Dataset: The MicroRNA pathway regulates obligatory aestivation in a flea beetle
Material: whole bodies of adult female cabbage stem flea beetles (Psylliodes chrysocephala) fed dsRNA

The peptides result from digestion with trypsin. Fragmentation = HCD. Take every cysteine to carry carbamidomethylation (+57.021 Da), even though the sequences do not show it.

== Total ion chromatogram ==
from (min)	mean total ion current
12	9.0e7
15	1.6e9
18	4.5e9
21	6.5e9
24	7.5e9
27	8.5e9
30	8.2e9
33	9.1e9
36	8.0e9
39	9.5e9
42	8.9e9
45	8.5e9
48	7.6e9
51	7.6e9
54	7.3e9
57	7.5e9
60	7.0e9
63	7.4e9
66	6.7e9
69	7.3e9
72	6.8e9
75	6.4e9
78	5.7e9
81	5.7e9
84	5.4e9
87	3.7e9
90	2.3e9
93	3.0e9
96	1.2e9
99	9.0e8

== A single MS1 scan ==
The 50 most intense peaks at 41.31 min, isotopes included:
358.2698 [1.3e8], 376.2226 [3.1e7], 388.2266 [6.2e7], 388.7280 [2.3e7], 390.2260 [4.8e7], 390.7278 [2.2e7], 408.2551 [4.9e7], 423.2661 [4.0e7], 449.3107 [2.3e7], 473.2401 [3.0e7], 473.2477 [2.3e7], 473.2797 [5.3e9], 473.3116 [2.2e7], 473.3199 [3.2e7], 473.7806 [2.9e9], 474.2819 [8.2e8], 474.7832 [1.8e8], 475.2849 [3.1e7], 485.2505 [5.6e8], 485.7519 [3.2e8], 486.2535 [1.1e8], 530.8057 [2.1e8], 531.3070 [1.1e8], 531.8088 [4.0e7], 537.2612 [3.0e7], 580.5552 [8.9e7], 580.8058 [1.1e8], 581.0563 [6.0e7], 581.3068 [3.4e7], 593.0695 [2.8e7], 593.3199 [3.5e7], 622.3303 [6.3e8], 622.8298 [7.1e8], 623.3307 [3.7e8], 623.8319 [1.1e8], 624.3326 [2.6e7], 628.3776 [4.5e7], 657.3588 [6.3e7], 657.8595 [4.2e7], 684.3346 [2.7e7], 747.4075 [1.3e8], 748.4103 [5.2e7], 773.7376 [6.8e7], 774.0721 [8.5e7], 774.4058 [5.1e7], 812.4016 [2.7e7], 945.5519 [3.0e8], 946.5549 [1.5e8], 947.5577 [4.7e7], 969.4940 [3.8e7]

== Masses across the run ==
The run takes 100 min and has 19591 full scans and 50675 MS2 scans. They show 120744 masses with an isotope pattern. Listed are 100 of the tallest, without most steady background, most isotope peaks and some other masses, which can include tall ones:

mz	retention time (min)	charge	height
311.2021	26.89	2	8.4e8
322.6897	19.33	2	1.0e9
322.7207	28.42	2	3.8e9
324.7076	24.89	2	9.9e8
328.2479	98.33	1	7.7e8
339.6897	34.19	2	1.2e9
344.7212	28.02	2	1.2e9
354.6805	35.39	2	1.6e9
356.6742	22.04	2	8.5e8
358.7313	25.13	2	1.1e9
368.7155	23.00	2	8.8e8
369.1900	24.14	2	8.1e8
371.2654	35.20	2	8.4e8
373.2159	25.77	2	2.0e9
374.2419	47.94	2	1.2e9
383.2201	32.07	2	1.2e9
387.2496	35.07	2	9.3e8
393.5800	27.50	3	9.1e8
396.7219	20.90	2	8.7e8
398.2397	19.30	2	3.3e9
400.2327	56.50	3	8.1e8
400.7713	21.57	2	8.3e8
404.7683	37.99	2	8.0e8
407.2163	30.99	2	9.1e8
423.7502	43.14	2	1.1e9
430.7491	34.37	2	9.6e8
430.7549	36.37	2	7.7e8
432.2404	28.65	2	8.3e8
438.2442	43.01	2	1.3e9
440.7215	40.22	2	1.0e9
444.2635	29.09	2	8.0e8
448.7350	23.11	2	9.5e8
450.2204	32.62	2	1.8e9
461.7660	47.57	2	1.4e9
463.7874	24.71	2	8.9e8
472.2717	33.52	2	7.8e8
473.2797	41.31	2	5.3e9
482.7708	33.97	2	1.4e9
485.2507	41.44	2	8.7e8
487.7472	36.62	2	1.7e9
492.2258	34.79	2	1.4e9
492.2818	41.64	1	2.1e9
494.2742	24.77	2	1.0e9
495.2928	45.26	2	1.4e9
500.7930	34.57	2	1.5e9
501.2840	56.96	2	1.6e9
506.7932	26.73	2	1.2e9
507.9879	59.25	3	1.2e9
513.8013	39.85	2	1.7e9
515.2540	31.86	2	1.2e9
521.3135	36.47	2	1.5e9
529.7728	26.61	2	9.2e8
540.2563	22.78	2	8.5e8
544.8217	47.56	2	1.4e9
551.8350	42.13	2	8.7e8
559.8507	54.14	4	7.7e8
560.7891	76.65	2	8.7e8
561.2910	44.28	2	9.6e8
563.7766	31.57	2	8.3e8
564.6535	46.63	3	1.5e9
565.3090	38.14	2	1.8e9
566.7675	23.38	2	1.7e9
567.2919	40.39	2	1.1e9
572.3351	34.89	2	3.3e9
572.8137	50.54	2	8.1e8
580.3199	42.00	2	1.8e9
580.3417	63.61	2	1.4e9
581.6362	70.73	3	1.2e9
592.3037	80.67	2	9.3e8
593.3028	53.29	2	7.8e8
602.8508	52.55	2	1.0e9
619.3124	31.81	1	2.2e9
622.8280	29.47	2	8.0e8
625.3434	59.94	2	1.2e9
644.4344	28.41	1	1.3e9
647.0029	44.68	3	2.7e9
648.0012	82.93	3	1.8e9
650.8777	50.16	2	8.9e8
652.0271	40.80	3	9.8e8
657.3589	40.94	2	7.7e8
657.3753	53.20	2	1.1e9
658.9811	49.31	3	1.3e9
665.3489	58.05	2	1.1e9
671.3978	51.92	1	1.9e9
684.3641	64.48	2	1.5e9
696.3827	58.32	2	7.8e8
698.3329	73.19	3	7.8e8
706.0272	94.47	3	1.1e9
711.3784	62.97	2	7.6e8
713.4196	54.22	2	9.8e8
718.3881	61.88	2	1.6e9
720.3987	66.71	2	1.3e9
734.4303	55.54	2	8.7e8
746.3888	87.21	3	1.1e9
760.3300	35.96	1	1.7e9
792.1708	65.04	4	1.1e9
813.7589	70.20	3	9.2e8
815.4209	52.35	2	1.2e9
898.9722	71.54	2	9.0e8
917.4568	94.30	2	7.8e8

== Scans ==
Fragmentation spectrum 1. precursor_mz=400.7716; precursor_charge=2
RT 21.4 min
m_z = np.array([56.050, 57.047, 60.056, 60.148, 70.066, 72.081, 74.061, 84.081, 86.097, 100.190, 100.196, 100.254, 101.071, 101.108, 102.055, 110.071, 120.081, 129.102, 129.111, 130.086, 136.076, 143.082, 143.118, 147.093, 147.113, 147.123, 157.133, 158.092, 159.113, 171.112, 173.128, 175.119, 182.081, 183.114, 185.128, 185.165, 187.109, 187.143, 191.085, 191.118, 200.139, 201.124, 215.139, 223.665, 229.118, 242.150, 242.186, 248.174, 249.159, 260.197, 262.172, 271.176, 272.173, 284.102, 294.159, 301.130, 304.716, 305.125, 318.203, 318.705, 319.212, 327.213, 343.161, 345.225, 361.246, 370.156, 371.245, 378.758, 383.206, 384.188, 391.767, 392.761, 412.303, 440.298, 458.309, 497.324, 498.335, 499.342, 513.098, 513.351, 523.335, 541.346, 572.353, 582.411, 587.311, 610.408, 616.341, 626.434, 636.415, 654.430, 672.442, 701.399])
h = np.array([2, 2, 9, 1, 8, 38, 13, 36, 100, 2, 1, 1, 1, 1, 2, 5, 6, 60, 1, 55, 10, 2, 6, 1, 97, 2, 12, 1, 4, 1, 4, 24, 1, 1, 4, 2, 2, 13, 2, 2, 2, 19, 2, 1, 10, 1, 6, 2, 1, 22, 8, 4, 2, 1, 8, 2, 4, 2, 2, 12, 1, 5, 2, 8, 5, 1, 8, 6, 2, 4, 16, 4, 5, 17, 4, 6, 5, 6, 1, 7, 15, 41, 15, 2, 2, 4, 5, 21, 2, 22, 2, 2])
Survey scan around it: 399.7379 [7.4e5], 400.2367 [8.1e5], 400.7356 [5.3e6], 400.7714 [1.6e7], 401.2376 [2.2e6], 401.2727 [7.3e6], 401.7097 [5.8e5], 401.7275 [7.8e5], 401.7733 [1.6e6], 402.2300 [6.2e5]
Fragment matches: y1 (147.113); y2 (260.197); y3 (361.246); b3 (327.213); b4 (440.298); b5 (541.346); b5++ (271.176); b6 (654.430); y1-H2O (129.102); y1-NH3 (130.086); y2-H2O (242.186); b5-H2O (523.335); b5-H2O++ (262.172); b6-H2O (636.415); a1 (129.111); a4 (412.303); a5 (513.351); a6 (626.434); parent-H2O++ (391.767); int GI-CO (143.118); int GI (171.112); int LT-CO (187.143); int LT (215.139); imm. T (74.061); imm. K-NH3 (84.081); imm. L/I (86.097); imm. K (101.108)
Candidate peptides:
1. RGILTLK, low
Protein: Actin (PSYICH_LOCUS1990, A0A9P0G364), if the peptide is right

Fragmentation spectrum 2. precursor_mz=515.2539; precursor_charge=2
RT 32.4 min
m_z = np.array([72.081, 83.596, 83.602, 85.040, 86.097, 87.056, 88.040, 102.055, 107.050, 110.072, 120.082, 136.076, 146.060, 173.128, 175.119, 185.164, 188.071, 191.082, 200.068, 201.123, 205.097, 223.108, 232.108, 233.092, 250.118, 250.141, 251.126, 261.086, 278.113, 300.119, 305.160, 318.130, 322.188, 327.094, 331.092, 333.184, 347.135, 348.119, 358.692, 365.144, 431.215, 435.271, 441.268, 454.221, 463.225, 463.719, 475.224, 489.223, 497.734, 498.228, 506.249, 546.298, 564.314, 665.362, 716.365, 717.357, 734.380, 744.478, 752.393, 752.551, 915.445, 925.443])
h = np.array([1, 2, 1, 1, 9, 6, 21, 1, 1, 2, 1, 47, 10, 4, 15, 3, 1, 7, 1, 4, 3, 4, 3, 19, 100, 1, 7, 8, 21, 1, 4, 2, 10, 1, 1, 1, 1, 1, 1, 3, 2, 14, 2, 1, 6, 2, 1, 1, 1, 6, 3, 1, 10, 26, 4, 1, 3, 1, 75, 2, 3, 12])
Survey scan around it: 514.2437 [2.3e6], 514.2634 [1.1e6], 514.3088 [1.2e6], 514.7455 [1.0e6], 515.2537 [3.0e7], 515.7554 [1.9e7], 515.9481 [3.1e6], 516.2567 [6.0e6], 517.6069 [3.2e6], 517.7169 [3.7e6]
Fragment matches: y1 (175.119); y2 (322.188); y3 (435.271); y4 (564.314); y5 (665.362); y5++ (333.184); y6 (752.393); b2 (278.113); b3 (365.144); y2-NH3 (305.160); y4-H2O (546.298); y6-H2O (734.380); b2-NH3 (261.086); b3-H2O (347.135); b3-NH3 (348.119); a1 (87.056); a2 (250.118); parent-H2O++ (506.249); int STE-H2O (300.119); int STE (318.130); int STEL (431.215); imm. L/I (86.097); imm. E (102.055); imm. F (120.082); imm. Y (136.076)
Candidate peptides:
1. NYSTELFR, high
Protein: Myosin heavy chain, muscle (PSYICH_LOCUS1747, A0A9P0CBR1)

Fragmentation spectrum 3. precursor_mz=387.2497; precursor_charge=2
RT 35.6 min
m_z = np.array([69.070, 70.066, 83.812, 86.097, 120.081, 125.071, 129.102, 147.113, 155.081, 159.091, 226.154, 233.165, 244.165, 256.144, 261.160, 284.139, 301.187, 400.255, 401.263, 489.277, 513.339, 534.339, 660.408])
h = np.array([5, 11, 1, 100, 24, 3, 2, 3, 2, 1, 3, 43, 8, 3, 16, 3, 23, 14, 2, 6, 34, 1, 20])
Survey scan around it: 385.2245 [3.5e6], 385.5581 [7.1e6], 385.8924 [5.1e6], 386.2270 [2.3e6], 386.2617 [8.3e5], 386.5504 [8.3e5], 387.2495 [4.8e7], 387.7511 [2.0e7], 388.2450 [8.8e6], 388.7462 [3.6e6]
Fragment matches: y1 (147.113); y2 (244.165); y3 (301.187); y4 (400.255); y5 (513.339); y6 (660.408); b2 (261.160); y1-H2O (129.102); y2-H2O (226.154); a2 (233.165); int GP (155.081); imm. P (70.066); imm. L/I (86.097); imm. F (120.081)
Candidate peptides:
1. IFLVGPK, medium
2. LFIVGPK, very low
Protein: Pyruvate carboxylase (PSYICH_LOCUS11609, A0A9P0CYZ9)

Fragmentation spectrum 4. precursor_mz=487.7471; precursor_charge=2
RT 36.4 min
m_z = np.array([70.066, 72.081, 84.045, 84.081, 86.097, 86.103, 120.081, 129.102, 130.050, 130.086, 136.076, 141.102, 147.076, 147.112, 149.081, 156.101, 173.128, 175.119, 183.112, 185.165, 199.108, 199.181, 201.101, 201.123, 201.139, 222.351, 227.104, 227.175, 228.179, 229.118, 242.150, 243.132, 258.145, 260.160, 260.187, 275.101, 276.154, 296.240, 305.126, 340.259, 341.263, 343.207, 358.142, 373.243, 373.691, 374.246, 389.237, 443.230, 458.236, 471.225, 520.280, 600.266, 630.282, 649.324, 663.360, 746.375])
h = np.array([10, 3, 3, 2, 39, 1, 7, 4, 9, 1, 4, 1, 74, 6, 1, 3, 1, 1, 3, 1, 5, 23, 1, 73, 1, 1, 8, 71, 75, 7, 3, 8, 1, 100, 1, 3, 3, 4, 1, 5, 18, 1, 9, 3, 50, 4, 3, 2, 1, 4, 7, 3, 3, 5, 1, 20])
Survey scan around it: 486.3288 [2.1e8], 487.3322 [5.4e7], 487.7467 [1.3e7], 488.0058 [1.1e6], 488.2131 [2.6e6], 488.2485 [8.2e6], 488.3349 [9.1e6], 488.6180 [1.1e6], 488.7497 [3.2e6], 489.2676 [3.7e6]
Fragment matches: y1 (147.112); y2 (276.154); y3 (389.237); y4 (520.280); y5 (649.324); y6 (746.375); y6++ (373.691); b2 (229.118); y1-H2O (129.102); y1-NH3 (130.086); y2-H2O (258.145); a2 (201.123); int PEM (358.142); int IPEM (471.225); int PEMIE (600.266); imm. P (70.066); imm. E-H2O (84.045); imm. K-NH3 (84.081); imm. L/I (86.097)
Candidate peptides:
1. DIPEMIEK, high
Protein: Uncharacterized protein (PSYICH_LOCUS2983, A0A9P0CMK9)

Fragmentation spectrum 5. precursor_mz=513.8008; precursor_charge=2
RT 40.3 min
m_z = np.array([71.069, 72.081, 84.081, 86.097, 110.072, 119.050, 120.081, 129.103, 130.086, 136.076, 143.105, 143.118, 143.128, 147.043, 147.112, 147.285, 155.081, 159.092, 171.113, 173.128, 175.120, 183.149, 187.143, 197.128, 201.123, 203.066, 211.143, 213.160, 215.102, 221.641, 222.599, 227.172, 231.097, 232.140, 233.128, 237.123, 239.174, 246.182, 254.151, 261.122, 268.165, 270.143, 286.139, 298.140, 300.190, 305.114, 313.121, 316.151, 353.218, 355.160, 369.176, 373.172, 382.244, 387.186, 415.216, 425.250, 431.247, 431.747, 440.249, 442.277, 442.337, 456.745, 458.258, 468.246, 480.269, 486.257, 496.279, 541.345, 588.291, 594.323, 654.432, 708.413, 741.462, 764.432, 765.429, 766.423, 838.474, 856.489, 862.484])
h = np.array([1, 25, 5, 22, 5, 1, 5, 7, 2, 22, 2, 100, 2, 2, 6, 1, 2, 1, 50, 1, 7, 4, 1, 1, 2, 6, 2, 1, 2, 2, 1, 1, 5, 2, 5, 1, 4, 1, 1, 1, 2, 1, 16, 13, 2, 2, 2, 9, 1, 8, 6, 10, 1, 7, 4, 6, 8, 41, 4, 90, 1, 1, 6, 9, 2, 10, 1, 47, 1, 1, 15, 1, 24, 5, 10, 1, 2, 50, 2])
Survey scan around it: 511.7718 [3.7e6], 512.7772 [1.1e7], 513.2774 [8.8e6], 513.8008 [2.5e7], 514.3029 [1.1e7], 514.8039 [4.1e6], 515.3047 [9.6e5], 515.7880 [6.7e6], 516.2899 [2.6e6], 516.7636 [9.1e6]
Fragment matches: y1 (175.120); y2 (232.140); y4 (442.277); y5 (541.345); y6 (654.432); y7 (741.462); y8 (856.489); b2 (171.113); b3 (286.139); b4 (373.172); b5 (486.257); y4-NH3 (425.250); y8-H2O (838.474); b4-H2O (355.160); b5-H2O (468.246); a2 (143.118); a5 (458.258); int SL-CO (173.128); int PI-CO (183.149); int VP (197.128); int SL (201.123); int DS (203.066); int PI (211.143); int LV (213.160); int VD (215.102); int PIG (268.165); int DSL-H2O (298.140); int SLV (300.190); int DSL (316.151); int VDSL (415.216); imm. V (72.081); imm. L/I (86.097)
Candidate peptides:
1. AVDSLVPIGR, high
Protein: ATP synthase subunit alpha (PSYICH_LOCUS15136, A0A9P0DC57)

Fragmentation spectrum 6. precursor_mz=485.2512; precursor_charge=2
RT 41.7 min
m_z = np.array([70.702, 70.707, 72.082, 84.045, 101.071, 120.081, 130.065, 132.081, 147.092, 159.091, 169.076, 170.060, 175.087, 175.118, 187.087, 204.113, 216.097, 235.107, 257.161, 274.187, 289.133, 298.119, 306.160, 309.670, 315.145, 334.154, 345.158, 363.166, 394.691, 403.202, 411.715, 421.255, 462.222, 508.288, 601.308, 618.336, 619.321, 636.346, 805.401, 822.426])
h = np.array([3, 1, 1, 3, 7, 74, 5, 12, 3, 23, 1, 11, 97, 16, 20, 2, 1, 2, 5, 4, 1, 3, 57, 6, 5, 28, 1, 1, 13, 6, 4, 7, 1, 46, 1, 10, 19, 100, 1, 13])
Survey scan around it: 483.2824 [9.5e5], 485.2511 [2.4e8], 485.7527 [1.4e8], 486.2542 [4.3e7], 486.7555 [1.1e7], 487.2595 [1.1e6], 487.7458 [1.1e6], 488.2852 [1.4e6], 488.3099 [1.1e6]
Fragment matches: y1 (175.118); y2 (274.187); y3 (421.255); y4 (508.288); y5 (636.346); y6 (822.426); y6++ (411.715); b2 (334.154); y2-NH3 (257.161); y5-H2O (618.336); y5-NH3 (619.321); y5-H2O++ (309.670); y6-NH3 (805.401); y6-NH3++ (403.202); a2 (306.160); int QS (216.097); int SF (235.107); int WQ (315.145); int QSF-H2O (345.158); int QSF (363.166); imm. V (72.082); imm. Q-NH3 (84.045); imm. Q (101.071); imm. F (120.081); imm. W (159.091)
Candidate peptides:
1. FWQSFVR, high
Protein: Myofilin (PSYICH_LOCUS15409, A0A9P0D7X3)

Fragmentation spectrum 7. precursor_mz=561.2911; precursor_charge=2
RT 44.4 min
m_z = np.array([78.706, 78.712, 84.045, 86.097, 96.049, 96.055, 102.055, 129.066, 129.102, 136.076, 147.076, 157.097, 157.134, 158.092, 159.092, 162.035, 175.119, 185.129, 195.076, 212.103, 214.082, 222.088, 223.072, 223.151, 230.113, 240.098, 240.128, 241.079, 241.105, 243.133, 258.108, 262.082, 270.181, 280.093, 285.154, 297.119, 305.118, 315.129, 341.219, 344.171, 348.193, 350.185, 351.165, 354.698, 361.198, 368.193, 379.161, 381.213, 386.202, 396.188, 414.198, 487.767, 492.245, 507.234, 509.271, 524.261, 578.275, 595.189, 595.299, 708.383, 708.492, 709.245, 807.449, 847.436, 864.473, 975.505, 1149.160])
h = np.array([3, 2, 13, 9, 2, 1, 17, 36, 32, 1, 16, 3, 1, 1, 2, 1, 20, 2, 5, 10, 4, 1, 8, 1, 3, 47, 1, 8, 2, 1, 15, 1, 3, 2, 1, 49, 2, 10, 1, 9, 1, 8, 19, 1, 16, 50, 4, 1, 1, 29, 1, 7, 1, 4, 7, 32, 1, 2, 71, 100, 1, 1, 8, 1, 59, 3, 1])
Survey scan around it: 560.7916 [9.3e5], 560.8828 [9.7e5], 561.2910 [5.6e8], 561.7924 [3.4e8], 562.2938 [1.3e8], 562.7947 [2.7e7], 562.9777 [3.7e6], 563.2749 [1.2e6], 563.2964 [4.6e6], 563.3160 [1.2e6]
Fragment matches: y1 (175.119); y2 (361.198); y3 (524.261); y4 (595.299); y5 (708.383); y5++ (354.698); y6 (807.449); y7 (864.473); b2 (258.108); b3 (315.129); b4 (414.198); y1-NH3 (158.092); y2-NH3 (344.171); y3-NH3 (507.234); y4-NH3 (578.275); y8-NH3 (975.505); b2-H2O (240.098); b2-NH3 (241.079); b3-H2O (297.119); b4-H2O (396.188); b5-H2O (509.271); a1 (102.055); a2 (230.113); a4 (386.202); int GV-CO (129.102); int GV (157.097); int LA-CO (157.134); int LA (185.129); int GVL (270.181); int QGV (285.154); int GVLA (341.219); int LAY (348.193); imm. E-H2O (84.045); imm. L/I (86.097); imm. Y (136.076); imm. W (159.092)
Candidate peptides:
1. EQGVLAYWR, high
Protein: ADP/ATP translocase (PSYICH_LOCUS1589, A0A9P0G7R3)

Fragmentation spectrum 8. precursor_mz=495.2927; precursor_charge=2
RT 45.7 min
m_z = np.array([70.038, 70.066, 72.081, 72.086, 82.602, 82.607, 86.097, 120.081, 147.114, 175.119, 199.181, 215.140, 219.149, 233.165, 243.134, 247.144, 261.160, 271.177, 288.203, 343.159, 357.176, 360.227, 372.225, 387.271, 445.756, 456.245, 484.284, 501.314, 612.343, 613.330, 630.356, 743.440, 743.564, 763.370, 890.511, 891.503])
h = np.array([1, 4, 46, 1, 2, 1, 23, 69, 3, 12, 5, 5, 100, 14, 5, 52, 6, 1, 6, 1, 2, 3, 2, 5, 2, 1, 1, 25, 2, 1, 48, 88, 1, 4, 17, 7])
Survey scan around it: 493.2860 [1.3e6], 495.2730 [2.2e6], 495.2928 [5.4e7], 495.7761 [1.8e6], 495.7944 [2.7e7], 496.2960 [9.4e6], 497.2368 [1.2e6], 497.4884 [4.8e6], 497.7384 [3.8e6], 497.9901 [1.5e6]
Fragment matches: y1 (175.119); y2 (288.203); y3 (387.271); y4 (501.314); y5 (630.356); y6 (743.440); y6++ (372.225); y7 (890.511); y7++ (445.756); b2 (247.144); b3 (360.227); y2-NH3 (271.177); y4-NH3 (484.284); y5-H2O (612.343); y5-NH3 (613.330); a2 (219.149); int LE-CO (215.140); int FL-CO (233.165); int LE (243.134); int FL (261.160); int ENV (343.159); int LEN (357.176); int LENV (456.245); imm. V (72.081); imm. L/I (86.097); imm. F (120.081)
Candidate peptides:
1. VFLENVIR, high
Protein: Histone H4 (PSYICH_LOCUS8172, A0A9P0CX92)

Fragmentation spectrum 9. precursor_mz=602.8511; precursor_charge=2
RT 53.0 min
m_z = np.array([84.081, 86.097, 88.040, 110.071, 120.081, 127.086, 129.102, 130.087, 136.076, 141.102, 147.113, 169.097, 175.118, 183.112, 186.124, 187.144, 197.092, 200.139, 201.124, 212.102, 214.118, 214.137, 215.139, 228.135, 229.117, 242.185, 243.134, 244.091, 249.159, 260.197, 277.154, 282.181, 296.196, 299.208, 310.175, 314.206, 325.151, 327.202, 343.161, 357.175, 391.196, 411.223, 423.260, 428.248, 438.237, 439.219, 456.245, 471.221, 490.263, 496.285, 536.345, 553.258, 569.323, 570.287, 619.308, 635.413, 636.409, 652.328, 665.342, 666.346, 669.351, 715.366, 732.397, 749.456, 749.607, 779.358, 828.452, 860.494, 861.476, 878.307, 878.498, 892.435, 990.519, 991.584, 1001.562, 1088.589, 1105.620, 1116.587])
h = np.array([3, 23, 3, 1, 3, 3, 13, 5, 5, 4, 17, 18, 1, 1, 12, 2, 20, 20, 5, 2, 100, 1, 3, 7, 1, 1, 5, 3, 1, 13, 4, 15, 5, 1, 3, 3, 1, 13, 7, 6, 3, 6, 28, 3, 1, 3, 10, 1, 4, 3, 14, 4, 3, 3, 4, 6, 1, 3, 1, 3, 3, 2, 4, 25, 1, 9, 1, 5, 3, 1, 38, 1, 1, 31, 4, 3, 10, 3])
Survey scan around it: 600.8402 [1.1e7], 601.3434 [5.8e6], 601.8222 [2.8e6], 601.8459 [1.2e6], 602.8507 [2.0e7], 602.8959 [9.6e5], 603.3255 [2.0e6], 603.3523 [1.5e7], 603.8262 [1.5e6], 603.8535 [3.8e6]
Fragment matches: y1 (147.113); y2 (260.197); y3 (423.260); y4 (536.345); y5 (635.413); y6 (749.456); y7 (878.498); y8 (991.584); y9 (1105.620); b2 (214.118); b3 (327.202); b4 (456.245); b5 (570.287); b6 (669.351); y1-H2O (129.102); y1-NH3 (130.087); y2-H2O (242.185); y7-H2O (860.494); y7-NH3 (861.476); y9-NH3 (1088.589); b2-NH3 (197.092); b3-NH3 (310.175); b4-H2O (438.237); b4-NH3 (439.219); b5-NH3 (553.258); b6-NH3 (652.328); a2 (186.124); a3 (299.208); a4 (428.248); int NI-CO (200.139); int IE-CO (215.139); int NI (228.135); int IE (243.134); int EN (244.091); int IY-CO (249.159); int IY (277.154); int ENV-H2O (325.151); int ENV (343.161); int NIE (357.175); int NIEN (471.221); int NVIY (490.263); imm. K-NH3 (84.081); imm. L/I (86.097); imm. Y (136.076)
Candidate peptides:
1. VNIENVIYLK, high
Protein: Paramyosin (PSYICH_LOCUS13448, A0A9P0GES1)

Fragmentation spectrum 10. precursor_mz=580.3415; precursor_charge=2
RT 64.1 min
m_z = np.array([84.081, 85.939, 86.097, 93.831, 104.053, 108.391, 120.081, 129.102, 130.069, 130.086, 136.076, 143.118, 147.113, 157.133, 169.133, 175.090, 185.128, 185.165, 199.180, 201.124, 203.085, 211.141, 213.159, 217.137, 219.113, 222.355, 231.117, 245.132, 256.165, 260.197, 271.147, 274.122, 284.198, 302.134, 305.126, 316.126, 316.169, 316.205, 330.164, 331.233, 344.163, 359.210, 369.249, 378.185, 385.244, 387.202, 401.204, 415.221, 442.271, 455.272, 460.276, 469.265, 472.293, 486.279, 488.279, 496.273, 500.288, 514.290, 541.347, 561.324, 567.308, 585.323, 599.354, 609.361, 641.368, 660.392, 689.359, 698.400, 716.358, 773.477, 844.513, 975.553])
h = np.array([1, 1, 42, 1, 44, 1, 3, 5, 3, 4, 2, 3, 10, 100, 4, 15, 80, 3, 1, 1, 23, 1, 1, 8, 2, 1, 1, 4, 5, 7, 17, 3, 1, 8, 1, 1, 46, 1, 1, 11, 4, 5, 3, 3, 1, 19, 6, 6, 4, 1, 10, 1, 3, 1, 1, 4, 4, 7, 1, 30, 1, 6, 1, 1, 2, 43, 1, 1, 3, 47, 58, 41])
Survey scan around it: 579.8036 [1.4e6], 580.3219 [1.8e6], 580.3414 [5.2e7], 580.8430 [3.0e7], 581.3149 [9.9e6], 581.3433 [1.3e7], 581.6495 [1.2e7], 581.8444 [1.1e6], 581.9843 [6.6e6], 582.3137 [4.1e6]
Fragment matches: y1 (147.113); y2 (260.197); y3 (331.233); y4 (460.276); y5 (561.324); y6 (660.392); y7 (773.477); y8 (844.513); y9 (975.553); y9++ (488.279); b2 (185.128); b3 (316.169); b4 (387.202); b5 (500.288); b6 (599.354); y1-H2O (129.102); y1-NH3 (130.086); a2 (157.133); a4 (359.210); a5 (472.293); int MA-CO (175.090); int LV-CO (185.165); int VT (201.124); int MA (203.085); int LV (213.159); int LM-CO (217.137); int LM (245.132); int ALV (284.198); int TEA (302.134); int VTE (330.164); int ALVT (385.244); int VTEA (401.204); int TEAL (415.221); imm. K-NH3 (84.081); imm. L/I (86.097); imm. M (104.053)
Candidate peptides:
1. ALMALVTEALK, high
Protein: Uncharacterized protein (PSYICH_LOCUS665, A0A9P0CKB1)

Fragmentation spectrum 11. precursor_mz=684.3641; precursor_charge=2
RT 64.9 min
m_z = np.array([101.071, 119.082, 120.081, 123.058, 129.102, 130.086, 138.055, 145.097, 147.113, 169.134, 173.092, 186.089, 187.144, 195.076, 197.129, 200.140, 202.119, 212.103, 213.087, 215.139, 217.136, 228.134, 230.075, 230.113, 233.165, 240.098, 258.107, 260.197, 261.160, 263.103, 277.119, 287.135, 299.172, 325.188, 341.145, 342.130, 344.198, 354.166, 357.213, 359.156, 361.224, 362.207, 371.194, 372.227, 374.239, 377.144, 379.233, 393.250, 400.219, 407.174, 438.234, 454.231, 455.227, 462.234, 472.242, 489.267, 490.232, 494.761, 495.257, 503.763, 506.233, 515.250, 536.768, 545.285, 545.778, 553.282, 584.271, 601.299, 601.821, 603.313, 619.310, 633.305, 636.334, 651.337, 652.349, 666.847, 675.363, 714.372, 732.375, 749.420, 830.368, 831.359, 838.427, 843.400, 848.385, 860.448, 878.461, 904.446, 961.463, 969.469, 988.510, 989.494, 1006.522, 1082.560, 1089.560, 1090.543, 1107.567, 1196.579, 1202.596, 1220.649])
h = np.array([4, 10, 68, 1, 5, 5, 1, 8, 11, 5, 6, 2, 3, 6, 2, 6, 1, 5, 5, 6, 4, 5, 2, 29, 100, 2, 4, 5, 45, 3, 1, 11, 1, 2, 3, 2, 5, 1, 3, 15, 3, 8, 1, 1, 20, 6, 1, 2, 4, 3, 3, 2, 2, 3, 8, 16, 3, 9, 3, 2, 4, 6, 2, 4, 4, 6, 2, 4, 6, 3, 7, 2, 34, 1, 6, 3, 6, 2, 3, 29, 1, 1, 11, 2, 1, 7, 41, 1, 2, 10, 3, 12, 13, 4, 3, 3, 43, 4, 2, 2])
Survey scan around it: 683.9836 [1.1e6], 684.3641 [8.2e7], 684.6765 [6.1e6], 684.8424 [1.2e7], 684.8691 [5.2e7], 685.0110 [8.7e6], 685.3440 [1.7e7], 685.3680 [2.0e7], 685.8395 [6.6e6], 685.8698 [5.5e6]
Fragment matches: y1 (147.113); y2 (260.197); y3 (374.239); y4 (489.267); y5 (636.334); y6 (749.420); y7 (878.461); y8 (1006.522); y8++ (503.763); y9 (1107.567); y10 (1220.649); b2 (261.160); b3 (362.207); b5 (619.310); y1-H2O (129.102); y1-NH3 (130.086); y3-NH3 (357.213); y4-NH3 (472.242); y7-H2O (860.448); y8-H2O (988.510); y8-NH3 (989.494); y8-H2O++ (494.761); y9-H2O (1089.560); y9-NH3 (1090.543); y9-H2O++ (545.285); y9-NH3++ (545.778); y10-H2O++ (601.821); b3-H2O (344.198); b5-H2O (601.299); a2 (233.165); parent-H2O++ (675.363); int LT-CO (187.144); int LT-H2O (197.129); int NL-CO (200.140); int TQ-CO (202.119); int TQ-H2O (212.103); int LT (215.139); int NL (228.134); int DN (230.075); int TQ (230.113); int QE-H2O (240.098); int QE (258.107); int FD (263.103); int TQE-H2O (341.145); int TQE (359.156); int QEI (371.194); int FDN (377.144); int IFDN (490.232); imm. Q (101.071); imm. F (120.081)
Candidate peptides:
1. FLTQEIFDNLK, high
Protein: arginine kinase (PSYICH_LOCUS4145, A0A9P0CNS8)

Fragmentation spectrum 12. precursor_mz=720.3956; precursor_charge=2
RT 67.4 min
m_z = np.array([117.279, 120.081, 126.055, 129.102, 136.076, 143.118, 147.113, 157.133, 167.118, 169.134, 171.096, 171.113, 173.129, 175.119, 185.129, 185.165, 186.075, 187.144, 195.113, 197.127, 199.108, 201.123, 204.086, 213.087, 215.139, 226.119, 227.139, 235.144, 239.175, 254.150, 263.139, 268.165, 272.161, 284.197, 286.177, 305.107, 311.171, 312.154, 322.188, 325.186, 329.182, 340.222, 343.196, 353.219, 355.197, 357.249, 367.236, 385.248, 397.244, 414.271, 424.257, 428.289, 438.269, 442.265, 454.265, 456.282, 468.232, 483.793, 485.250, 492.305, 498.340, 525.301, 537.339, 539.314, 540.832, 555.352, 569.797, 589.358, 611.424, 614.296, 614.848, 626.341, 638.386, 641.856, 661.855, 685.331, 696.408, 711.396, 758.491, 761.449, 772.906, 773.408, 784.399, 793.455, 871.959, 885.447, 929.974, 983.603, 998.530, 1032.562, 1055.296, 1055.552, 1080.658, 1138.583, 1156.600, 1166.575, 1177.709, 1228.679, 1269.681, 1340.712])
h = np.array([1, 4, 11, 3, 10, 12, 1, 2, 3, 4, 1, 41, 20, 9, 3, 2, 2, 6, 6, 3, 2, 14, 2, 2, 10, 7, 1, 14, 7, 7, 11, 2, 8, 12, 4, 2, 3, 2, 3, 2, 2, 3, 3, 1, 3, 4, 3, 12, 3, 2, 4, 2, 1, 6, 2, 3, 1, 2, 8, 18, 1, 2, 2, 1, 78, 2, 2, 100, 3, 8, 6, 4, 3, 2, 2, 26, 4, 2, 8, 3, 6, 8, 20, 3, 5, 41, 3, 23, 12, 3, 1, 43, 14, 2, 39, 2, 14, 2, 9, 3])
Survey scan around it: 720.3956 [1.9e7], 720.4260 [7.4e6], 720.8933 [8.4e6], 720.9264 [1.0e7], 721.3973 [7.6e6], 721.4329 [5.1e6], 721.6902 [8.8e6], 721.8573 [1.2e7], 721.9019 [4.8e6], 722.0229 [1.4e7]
Fragment matches: y1 (175.119); y2 (322.188); y3 (485.250); y4 (614.296); y5 (685.331); y6 (784.399); y7 (885.447); y8 (998.530); y9 (1055.552); y10 (1156.600); y11 (1269.681); y12 (1340.712); b2 (171.113); b3 (284.197); b4 (385.248); b5 (442.265); b6 (555.352); y10-H2O (1138.583); y10-H2O++ (569.797); y11-H2O++ (626.341); y12-H2O++ (661.855); b4-H2O (367.236); b5-H2O (424.257); b6-H2O (537.339); b7-H2O (638.386); a2 (143.118); a4 (357.249); a5 (414.271); parent-H2O++ (711.396); int AL-CO (157.133); int TV-CO (173.129); int AL (185.129); int LT-CO (187.144); int LT-H2O (197.127); int TV (201.123); int LT (215.139); int LTG-H2O (254.150); int ALT-H2O (268.165); int LTG (272.161); int ALT (286.177); int ALTG (343.196); imm. F (120.081); imm. Y (136.076)
Candidate peptides:
1. VALTGLTVAEYFR, high
Protein: ATP synthase subunit beta (PSYICH_LOCUS10510, A0A9P0GE64)

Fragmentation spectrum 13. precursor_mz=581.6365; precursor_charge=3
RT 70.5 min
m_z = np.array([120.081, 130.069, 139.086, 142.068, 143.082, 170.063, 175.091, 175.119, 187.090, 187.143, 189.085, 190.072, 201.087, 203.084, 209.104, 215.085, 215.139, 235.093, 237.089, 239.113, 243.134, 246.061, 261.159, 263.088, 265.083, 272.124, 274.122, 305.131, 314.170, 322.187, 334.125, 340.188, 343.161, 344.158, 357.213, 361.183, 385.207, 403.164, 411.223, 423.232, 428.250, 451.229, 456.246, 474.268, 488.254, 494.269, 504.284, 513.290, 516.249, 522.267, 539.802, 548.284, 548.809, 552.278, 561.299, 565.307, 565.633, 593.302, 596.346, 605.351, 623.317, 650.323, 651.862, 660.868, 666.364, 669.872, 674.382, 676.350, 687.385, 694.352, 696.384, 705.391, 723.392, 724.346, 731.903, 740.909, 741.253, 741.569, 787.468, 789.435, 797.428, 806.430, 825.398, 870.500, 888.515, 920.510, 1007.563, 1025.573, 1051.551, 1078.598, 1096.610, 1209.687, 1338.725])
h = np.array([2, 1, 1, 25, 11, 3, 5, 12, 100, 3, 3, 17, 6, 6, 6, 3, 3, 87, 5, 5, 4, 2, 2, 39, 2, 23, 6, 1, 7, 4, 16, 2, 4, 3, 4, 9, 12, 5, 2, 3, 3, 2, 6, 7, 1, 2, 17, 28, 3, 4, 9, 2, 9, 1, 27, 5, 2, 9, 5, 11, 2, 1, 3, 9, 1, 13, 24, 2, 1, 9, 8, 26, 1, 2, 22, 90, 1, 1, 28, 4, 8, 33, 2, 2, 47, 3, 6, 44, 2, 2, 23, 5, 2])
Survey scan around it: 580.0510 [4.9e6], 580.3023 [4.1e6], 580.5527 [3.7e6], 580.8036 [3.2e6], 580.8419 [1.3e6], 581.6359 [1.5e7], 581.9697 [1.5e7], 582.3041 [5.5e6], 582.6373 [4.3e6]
Fragment matches: y1 (175.119); y3 (361.183); y4 (474.268); y5 (561.299); y6 (674.382); y7 (787.468); y8 (888.515); y9 (1025.573); y9++ (513.290); y10 (1096.610); y10++ (548.809); y11 (1209.687); y11++ (605.351); y12 (1338.725); y12++ (669.872); y13++ (705.391); y14++ (740.909); y15++ (806.430); b2 (263.088); b3 (334.125); y3-NH3 (344.158); y8-H2O (870.500); y9-H2O (1007.563); y9-H2O++ (504.284); y10-H2O (1078.598); y10-H2O++ (539.802); y11-H2O++ (596.346); y12-H2O++ (660.868); y13-H2O++ (696.384); y14-H2O++ (731.903); y15-H2O++ (797.428); a2 (235.093); int AA (143.082); int MA-CO (175.091); int TL-CO (187.143); int AE (201.087); int MA (203.084); int AH (209.104); int TL (215.139); int HT (239.113); int EL (243.134); int AAE (272.124); int MAA (274.122); int AEL (314.170); int LAH (322.187); int AAEL (385.207); int MAAE (403.164); int LAHT (423.232); int ELAH (451.229)
Candidate peptides:
1. MMAAELAHTLLSLGER, high
Protein: Myosin light chain alkali (PSYICH_LOCUS12988, A0A9P0GK47)

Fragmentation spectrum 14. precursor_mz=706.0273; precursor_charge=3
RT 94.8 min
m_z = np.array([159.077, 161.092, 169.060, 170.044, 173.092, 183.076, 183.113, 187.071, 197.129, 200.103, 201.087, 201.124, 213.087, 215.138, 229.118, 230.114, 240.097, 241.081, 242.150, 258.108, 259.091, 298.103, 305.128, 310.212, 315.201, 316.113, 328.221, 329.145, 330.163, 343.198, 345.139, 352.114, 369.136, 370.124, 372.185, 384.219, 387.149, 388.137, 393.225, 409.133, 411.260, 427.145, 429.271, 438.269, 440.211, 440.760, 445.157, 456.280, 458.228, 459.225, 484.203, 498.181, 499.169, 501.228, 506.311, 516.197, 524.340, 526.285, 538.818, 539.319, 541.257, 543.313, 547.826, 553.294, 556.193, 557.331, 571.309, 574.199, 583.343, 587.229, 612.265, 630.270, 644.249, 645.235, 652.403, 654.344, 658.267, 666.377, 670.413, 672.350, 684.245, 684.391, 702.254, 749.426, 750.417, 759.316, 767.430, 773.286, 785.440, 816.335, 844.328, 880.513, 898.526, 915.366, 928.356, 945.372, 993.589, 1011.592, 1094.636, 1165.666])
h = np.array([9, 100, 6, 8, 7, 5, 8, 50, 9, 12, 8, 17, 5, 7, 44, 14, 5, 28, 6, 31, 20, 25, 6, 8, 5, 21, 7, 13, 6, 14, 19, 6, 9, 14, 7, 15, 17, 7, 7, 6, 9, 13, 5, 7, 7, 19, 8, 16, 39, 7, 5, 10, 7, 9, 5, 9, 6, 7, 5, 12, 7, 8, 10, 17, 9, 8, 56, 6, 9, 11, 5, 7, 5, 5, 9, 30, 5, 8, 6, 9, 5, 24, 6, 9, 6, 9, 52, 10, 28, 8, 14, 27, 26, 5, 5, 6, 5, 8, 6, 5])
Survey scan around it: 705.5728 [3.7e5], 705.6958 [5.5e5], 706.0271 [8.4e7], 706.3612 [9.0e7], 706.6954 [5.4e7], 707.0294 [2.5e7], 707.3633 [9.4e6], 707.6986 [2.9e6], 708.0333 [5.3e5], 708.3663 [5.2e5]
Fragment matches: y2 (161.092); b2 (229.118); b3 (330.163); b5 (458.228); b6 (571.309); b7 (684.391); b8 (785.440); b9 (898.526); y4-H2O (329.145); y6-H2O (587.229); y8-H2O (844.328); y9-H2O (915.366); b5-H2O (440.211); b6-H2O (553.294); b7-H2O (666.377); b8-H2O (767.430); b9-H2O (880.513); b10-H2O (993.589); b11-H2O (1094.636); a2 (201.124); a6 (543.313); int TGA (230.114); int GEA-H2O (240.097); int GAL (242.150); int GEA (258.108); int EEG-H2O (298.103); int LIT-H2O (310.212); int EEG (316.113); int LIT (328.221); int TGAL (343.198); int DTGA (345.139); int EEE-H2O (370.124); int TAAQ (372.185); int QEE (387.149); int EEE (388.137); int TLLT (429.271); int EEEG (445.157); int QEEE (516.197)
Candidate peptides:
1. IDTGALITLLTAAQEEEGEAA, fairly high
Protein: EF-hand domain-containing protein (PSYICH_LOCUS14767, A0A9P0D530)

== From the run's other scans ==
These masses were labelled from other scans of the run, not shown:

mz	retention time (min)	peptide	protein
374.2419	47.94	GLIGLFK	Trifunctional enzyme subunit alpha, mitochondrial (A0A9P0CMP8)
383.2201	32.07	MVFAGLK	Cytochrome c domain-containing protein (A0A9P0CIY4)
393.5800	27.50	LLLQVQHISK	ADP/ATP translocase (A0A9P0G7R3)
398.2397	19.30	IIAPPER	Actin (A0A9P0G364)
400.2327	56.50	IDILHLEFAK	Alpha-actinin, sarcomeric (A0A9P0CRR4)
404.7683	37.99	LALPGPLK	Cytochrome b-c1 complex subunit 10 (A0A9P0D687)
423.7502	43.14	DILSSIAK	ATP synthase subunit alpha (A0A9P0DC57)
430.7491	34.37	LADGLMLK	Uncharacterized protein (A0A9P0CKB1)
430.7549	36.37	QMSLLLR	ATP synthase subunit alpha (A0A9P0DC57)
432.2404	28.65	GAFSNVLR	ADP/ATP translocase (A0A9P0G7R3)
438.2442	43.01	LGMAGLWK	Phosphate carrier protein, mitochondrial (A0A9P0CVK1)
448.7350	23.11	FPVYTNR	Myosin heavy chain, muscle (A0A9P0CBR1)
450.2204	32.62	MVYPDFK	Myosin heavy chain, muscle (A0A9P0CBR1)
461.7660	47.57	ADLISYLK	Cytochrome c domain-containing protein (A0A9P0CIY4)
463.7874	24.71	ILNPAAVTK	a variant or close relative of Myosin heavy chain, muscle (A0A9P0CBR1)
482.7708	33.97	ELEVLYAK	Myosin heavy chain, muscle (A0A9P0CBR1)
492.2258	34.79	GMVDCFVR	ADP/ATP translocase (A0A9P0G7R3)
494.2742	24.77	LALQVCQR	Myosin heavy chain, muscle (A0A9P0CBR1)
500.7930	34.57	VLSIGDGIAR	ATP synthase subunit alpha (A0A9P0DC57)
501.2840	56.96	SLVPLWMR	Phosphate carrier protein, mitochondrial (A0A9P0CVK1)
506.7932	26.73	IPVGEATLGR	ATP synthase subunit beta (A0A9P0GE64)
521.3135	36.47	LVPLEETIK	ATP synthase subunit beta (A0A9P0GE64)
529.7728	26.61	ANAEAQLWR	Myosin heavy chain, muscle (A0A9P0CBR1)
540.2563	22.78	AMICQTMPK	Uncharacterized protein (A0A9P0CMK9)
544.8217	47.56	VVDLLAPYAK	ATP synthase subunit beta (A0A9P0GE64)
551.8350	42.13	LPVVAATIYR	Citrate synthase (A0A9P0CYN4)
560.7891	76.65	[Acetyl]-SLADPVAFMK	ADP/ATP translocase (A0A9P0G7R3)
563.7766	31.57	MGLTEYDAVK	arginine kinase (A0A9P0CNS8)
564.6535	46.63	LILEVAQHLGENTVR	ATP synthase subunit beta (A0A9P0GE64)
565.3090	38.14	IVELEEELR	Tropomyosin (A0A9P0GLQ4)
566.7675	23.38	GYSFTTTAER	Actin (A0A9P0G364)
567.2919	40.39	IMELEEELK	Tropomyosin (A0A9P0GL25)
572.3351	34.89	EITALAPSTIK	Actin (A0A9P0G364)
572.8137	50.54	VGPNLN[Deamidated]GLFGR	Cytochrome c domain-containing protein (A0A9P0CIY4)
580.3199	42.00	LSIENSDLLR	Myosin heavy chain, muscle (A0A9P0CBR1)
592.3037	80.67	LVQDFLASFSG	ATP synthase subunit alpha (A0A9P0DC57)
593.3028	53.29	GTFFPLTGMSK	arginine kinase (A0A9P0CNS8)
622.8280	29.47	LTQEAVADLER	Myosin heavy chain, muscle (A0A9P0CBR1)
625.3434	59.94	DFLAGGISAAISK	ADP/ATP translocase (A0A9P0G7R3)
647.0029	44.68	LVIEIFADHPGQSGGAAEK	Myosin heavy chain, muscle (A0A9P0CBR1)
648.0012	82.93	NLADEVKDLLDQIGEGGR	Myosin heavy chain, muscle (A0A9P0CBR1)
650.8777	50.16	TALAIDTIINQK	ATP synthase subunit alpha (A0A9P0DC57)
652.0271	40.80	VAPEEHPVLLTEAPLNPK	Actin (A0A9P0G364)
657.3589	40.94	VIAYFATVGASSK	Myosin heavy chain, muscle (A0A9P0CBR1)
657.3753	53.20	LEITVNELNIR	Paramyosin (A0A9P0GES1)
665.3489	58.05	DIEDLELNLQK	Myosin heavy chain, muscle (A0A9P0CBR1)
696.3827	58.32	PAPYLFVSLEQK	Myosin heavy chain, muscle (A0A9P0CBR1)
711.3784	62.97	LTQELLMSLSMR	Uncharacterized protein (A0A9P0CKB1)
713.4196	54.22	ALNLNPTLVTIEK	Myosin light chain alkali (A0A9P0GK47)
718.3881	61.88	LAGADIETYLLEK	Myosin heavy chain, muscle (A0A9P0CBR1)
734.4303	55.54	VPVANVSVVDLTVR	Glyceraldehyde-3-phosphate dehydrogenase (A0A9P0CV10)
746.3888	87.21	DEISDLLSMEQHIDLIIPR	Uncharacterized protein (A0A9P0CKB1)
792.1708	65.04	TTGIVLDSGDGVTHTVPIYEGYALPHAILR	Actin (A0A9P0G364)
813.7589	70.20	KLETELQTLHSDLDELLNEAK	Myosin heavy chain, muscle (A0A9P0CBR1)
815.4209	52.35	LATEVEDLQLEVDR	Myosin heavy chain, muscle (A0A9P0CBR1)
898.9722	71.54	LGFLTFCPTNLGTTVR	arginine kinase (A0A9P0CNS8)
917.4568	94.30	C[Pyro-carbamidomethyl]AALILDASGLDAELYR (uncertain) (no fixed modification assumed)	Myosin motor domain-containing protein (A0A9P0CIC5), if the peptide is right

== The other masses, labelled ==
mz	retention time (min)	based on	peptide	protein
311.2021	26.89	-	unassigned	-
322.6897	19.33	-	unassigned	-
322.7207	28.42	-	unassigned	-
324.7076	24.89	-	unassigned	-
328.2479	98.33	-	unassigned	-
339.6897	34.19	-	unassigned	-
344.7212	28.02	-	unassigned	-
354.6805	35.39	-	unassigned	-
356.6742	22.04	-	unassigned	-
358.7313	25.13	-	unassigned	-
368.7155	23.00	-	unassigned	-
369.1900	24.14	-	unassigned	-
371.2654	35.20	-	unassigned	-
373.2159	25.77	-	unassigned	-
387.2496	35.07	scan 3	IFLVGPK (I or L uncertain)	Pyruvate carboxylase (A0A9P0CYZ9)
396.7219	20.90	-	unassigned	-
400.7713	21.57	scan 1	RGILTLK (uncertain)	Actin (A0A9P0G364), if the peptide is right
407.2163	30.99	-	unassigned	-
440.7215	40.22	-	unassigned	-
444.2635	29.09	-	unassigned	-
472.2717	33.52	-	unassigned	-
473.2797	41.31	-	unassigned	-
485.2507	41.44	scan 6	FWQSFVR	Myofilin (A0A9P0D7X3)
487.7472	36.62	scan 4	DIPEMIEK	Uncharacterized protein (A0A9P0CMK9)
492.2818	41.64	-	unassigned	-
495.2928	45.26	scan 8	VFLENVIR	Histone H4 (A0A9P0CX92)
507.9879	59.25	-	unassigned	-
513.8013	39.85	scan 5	AVDSLVPIGR	ATP synthase subunit alpha (A0A9P0DC57)
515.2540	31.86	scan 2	NYSTELFR	Myosin heavy chain, muscle (A0A9P0CBR1)
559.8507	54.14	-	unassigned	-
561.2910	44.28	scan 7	EQGVLAYWR	ADP/ATP translocase (A0A9P0G7R3)
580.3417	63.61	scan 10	ALMALVTEALK	Uncharacterized protein (A0A9P0CKB1)
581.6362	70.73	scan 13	MMAAELAHTLLSLGER	Myosin light chain alkali (A0A9P0GK47)
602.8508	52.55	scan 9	VNIENVIYLK	Paramyosin (A0A9P0GES1)
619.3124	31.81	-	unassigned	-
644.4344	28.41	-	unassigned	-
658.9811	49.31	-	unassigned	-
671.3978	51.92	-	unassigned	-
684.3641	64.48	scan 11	FLTQEIFDNLK	arginine kinase (A0A9P0CNS8)
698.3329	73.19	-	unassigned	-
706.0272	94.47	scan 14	IDTGALITLLTAAQEEEGEAA	EF-hand domain-containing protein (A0A9P0D530)
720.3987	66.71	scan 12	VALTGLTVAEYFR	ATP synthase subunit beta (A0A9P0GE64)
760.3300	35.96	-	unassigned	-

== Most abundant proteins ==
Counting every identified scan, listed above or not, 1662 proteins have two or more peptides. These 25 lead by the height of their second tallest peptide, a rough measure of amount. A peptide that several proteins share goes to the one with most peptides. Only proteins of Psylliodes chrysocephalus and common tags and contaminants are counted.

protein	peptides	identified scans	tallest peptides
Actin (PSYICH_LOCUS1990, A0A9P0G364)	67	241	3.3e9 3.3e9 3.3e9
Myosin heavy chain, muscle (PSYICH_LOCUS1747, A0A9P0CBR1)	228	543	2.7e9 1.8e9 1.8e9
ATP synthase subunit beta (PSYICH_LOCUS10510, A0A9P0GE64)	52	166	2.3e9 1.5e9 1.5e9
arginine kinase (PSYICH_LOCUS4145, A0A9P0CNS8)	52	152	2.1e9 1.5e9 9.0e8
ATP synthase subunit alpha (PSYICH_LOCUS15136, A0A9P0DC57)	50	128	1.7e9 1.5e9 1.1e9
ADP/ATP translocase (PSYICH_LOCUS1589, A0A9P0G7R3)	30	92	1.8e9 1.4e9 1.2e9
Phosphate carrier protein, mitochondrial (PSYICH_LOCUS10492, A0A9P0CVK1)	17	41	1.6e9 1.3e9 6.5e8
Cytochrome c domain-containing protein (PSYICH_LOCUS1919, A0A9P0CIY4)	11	20	1.4e9 1.2e9 9.2e8
Uncharacterized protein (PSYICH_LOCUS665, A0A9P0CKB1)	45	147	1.4e9 1.1e9 1.0e9
Paramyosin (PSYICH_LOCUS13448, A0A9P0GES1)	69	146	1.1e9 1.0e9 7.6e8
Myosin light chain alkali (PSYICH_LOCUS12988, A0A9P0GK47)	14	48	1.2e9 9.8e8 4.5e8
Citrate synthase (PSYICH_LOCUS8557, A0A9P0CYN4)	25	62	1.2e9 8.7e8 3.7e8
Uncharacterized protein (PSYICH_LOCUS2983, A0A9P0CMK9)	24	75	1.7e9 8.5e8 5.4e8
Glyceraldehyde-3-phosphate dehydrogenase (PSYICH_LOCUS6819, A0A9P0CV10)	14	31	8.7e8 7.2e8 3.9e8
Medium-chain specific acyl-CoA dehydrogenase, mitochondrial (PSYICH_LOCUS7886, A0A9P0G9H5)	22	40	6.8e8 6.8e8 3.9e8
ATP synthase subunit gamma (PSYICH_LOCUS10822, A0A9P0D5V1)	16	26	7.0e8 6.8e8 2.6e8
Myofilin (PSYICH_LOCUS15409, A0A9P0D7X3)	33	57	8.7e8 6.4e8 4.3e8
Tropomyosin (PSYICH_LOCUS13789, A0A9P0GLQ4)	24	58	1.8e9 6.0e8 5.6e8
Pyruvate carboxylase (PSYICH_LOCUS11609, A0A9P0CYZ9)	70	119	9.3e8 5.9e8 4.8e8
Malate dehydrogenase, mitochondrial (PSYICH_LOCUS1346, A0A9P0CJV0)	22	36	5.9e8 5.6e8 4.4e8
Histone H2A (PSYICH_LOCUS9137, A0A9P0CU02)	7	11	1.3e9 5.5e8 5.4e8
Elongation factor 1-alpha (PSYICH_LOCUS4170, A0A9P0CKU5)	26	55	8.0e8 5.4e8 5.0e8
Calcium-transporting ATPase (PSYICH_LOCUS15424, A0A9P0DBF1)	46	66	6.1e8 5.3e8 3.7e8
Alpha-actinin, sarcomeric (PSYICH_LOCUS5733, A0A9P0CRR4)	47	65	8.1e8 5.3e8 3.1e8
EF-hand domain-containing protein (PSYICH_LOCUS14767, A0A9P0D530)	26	57	1.1e9 5.2e8 5.0e8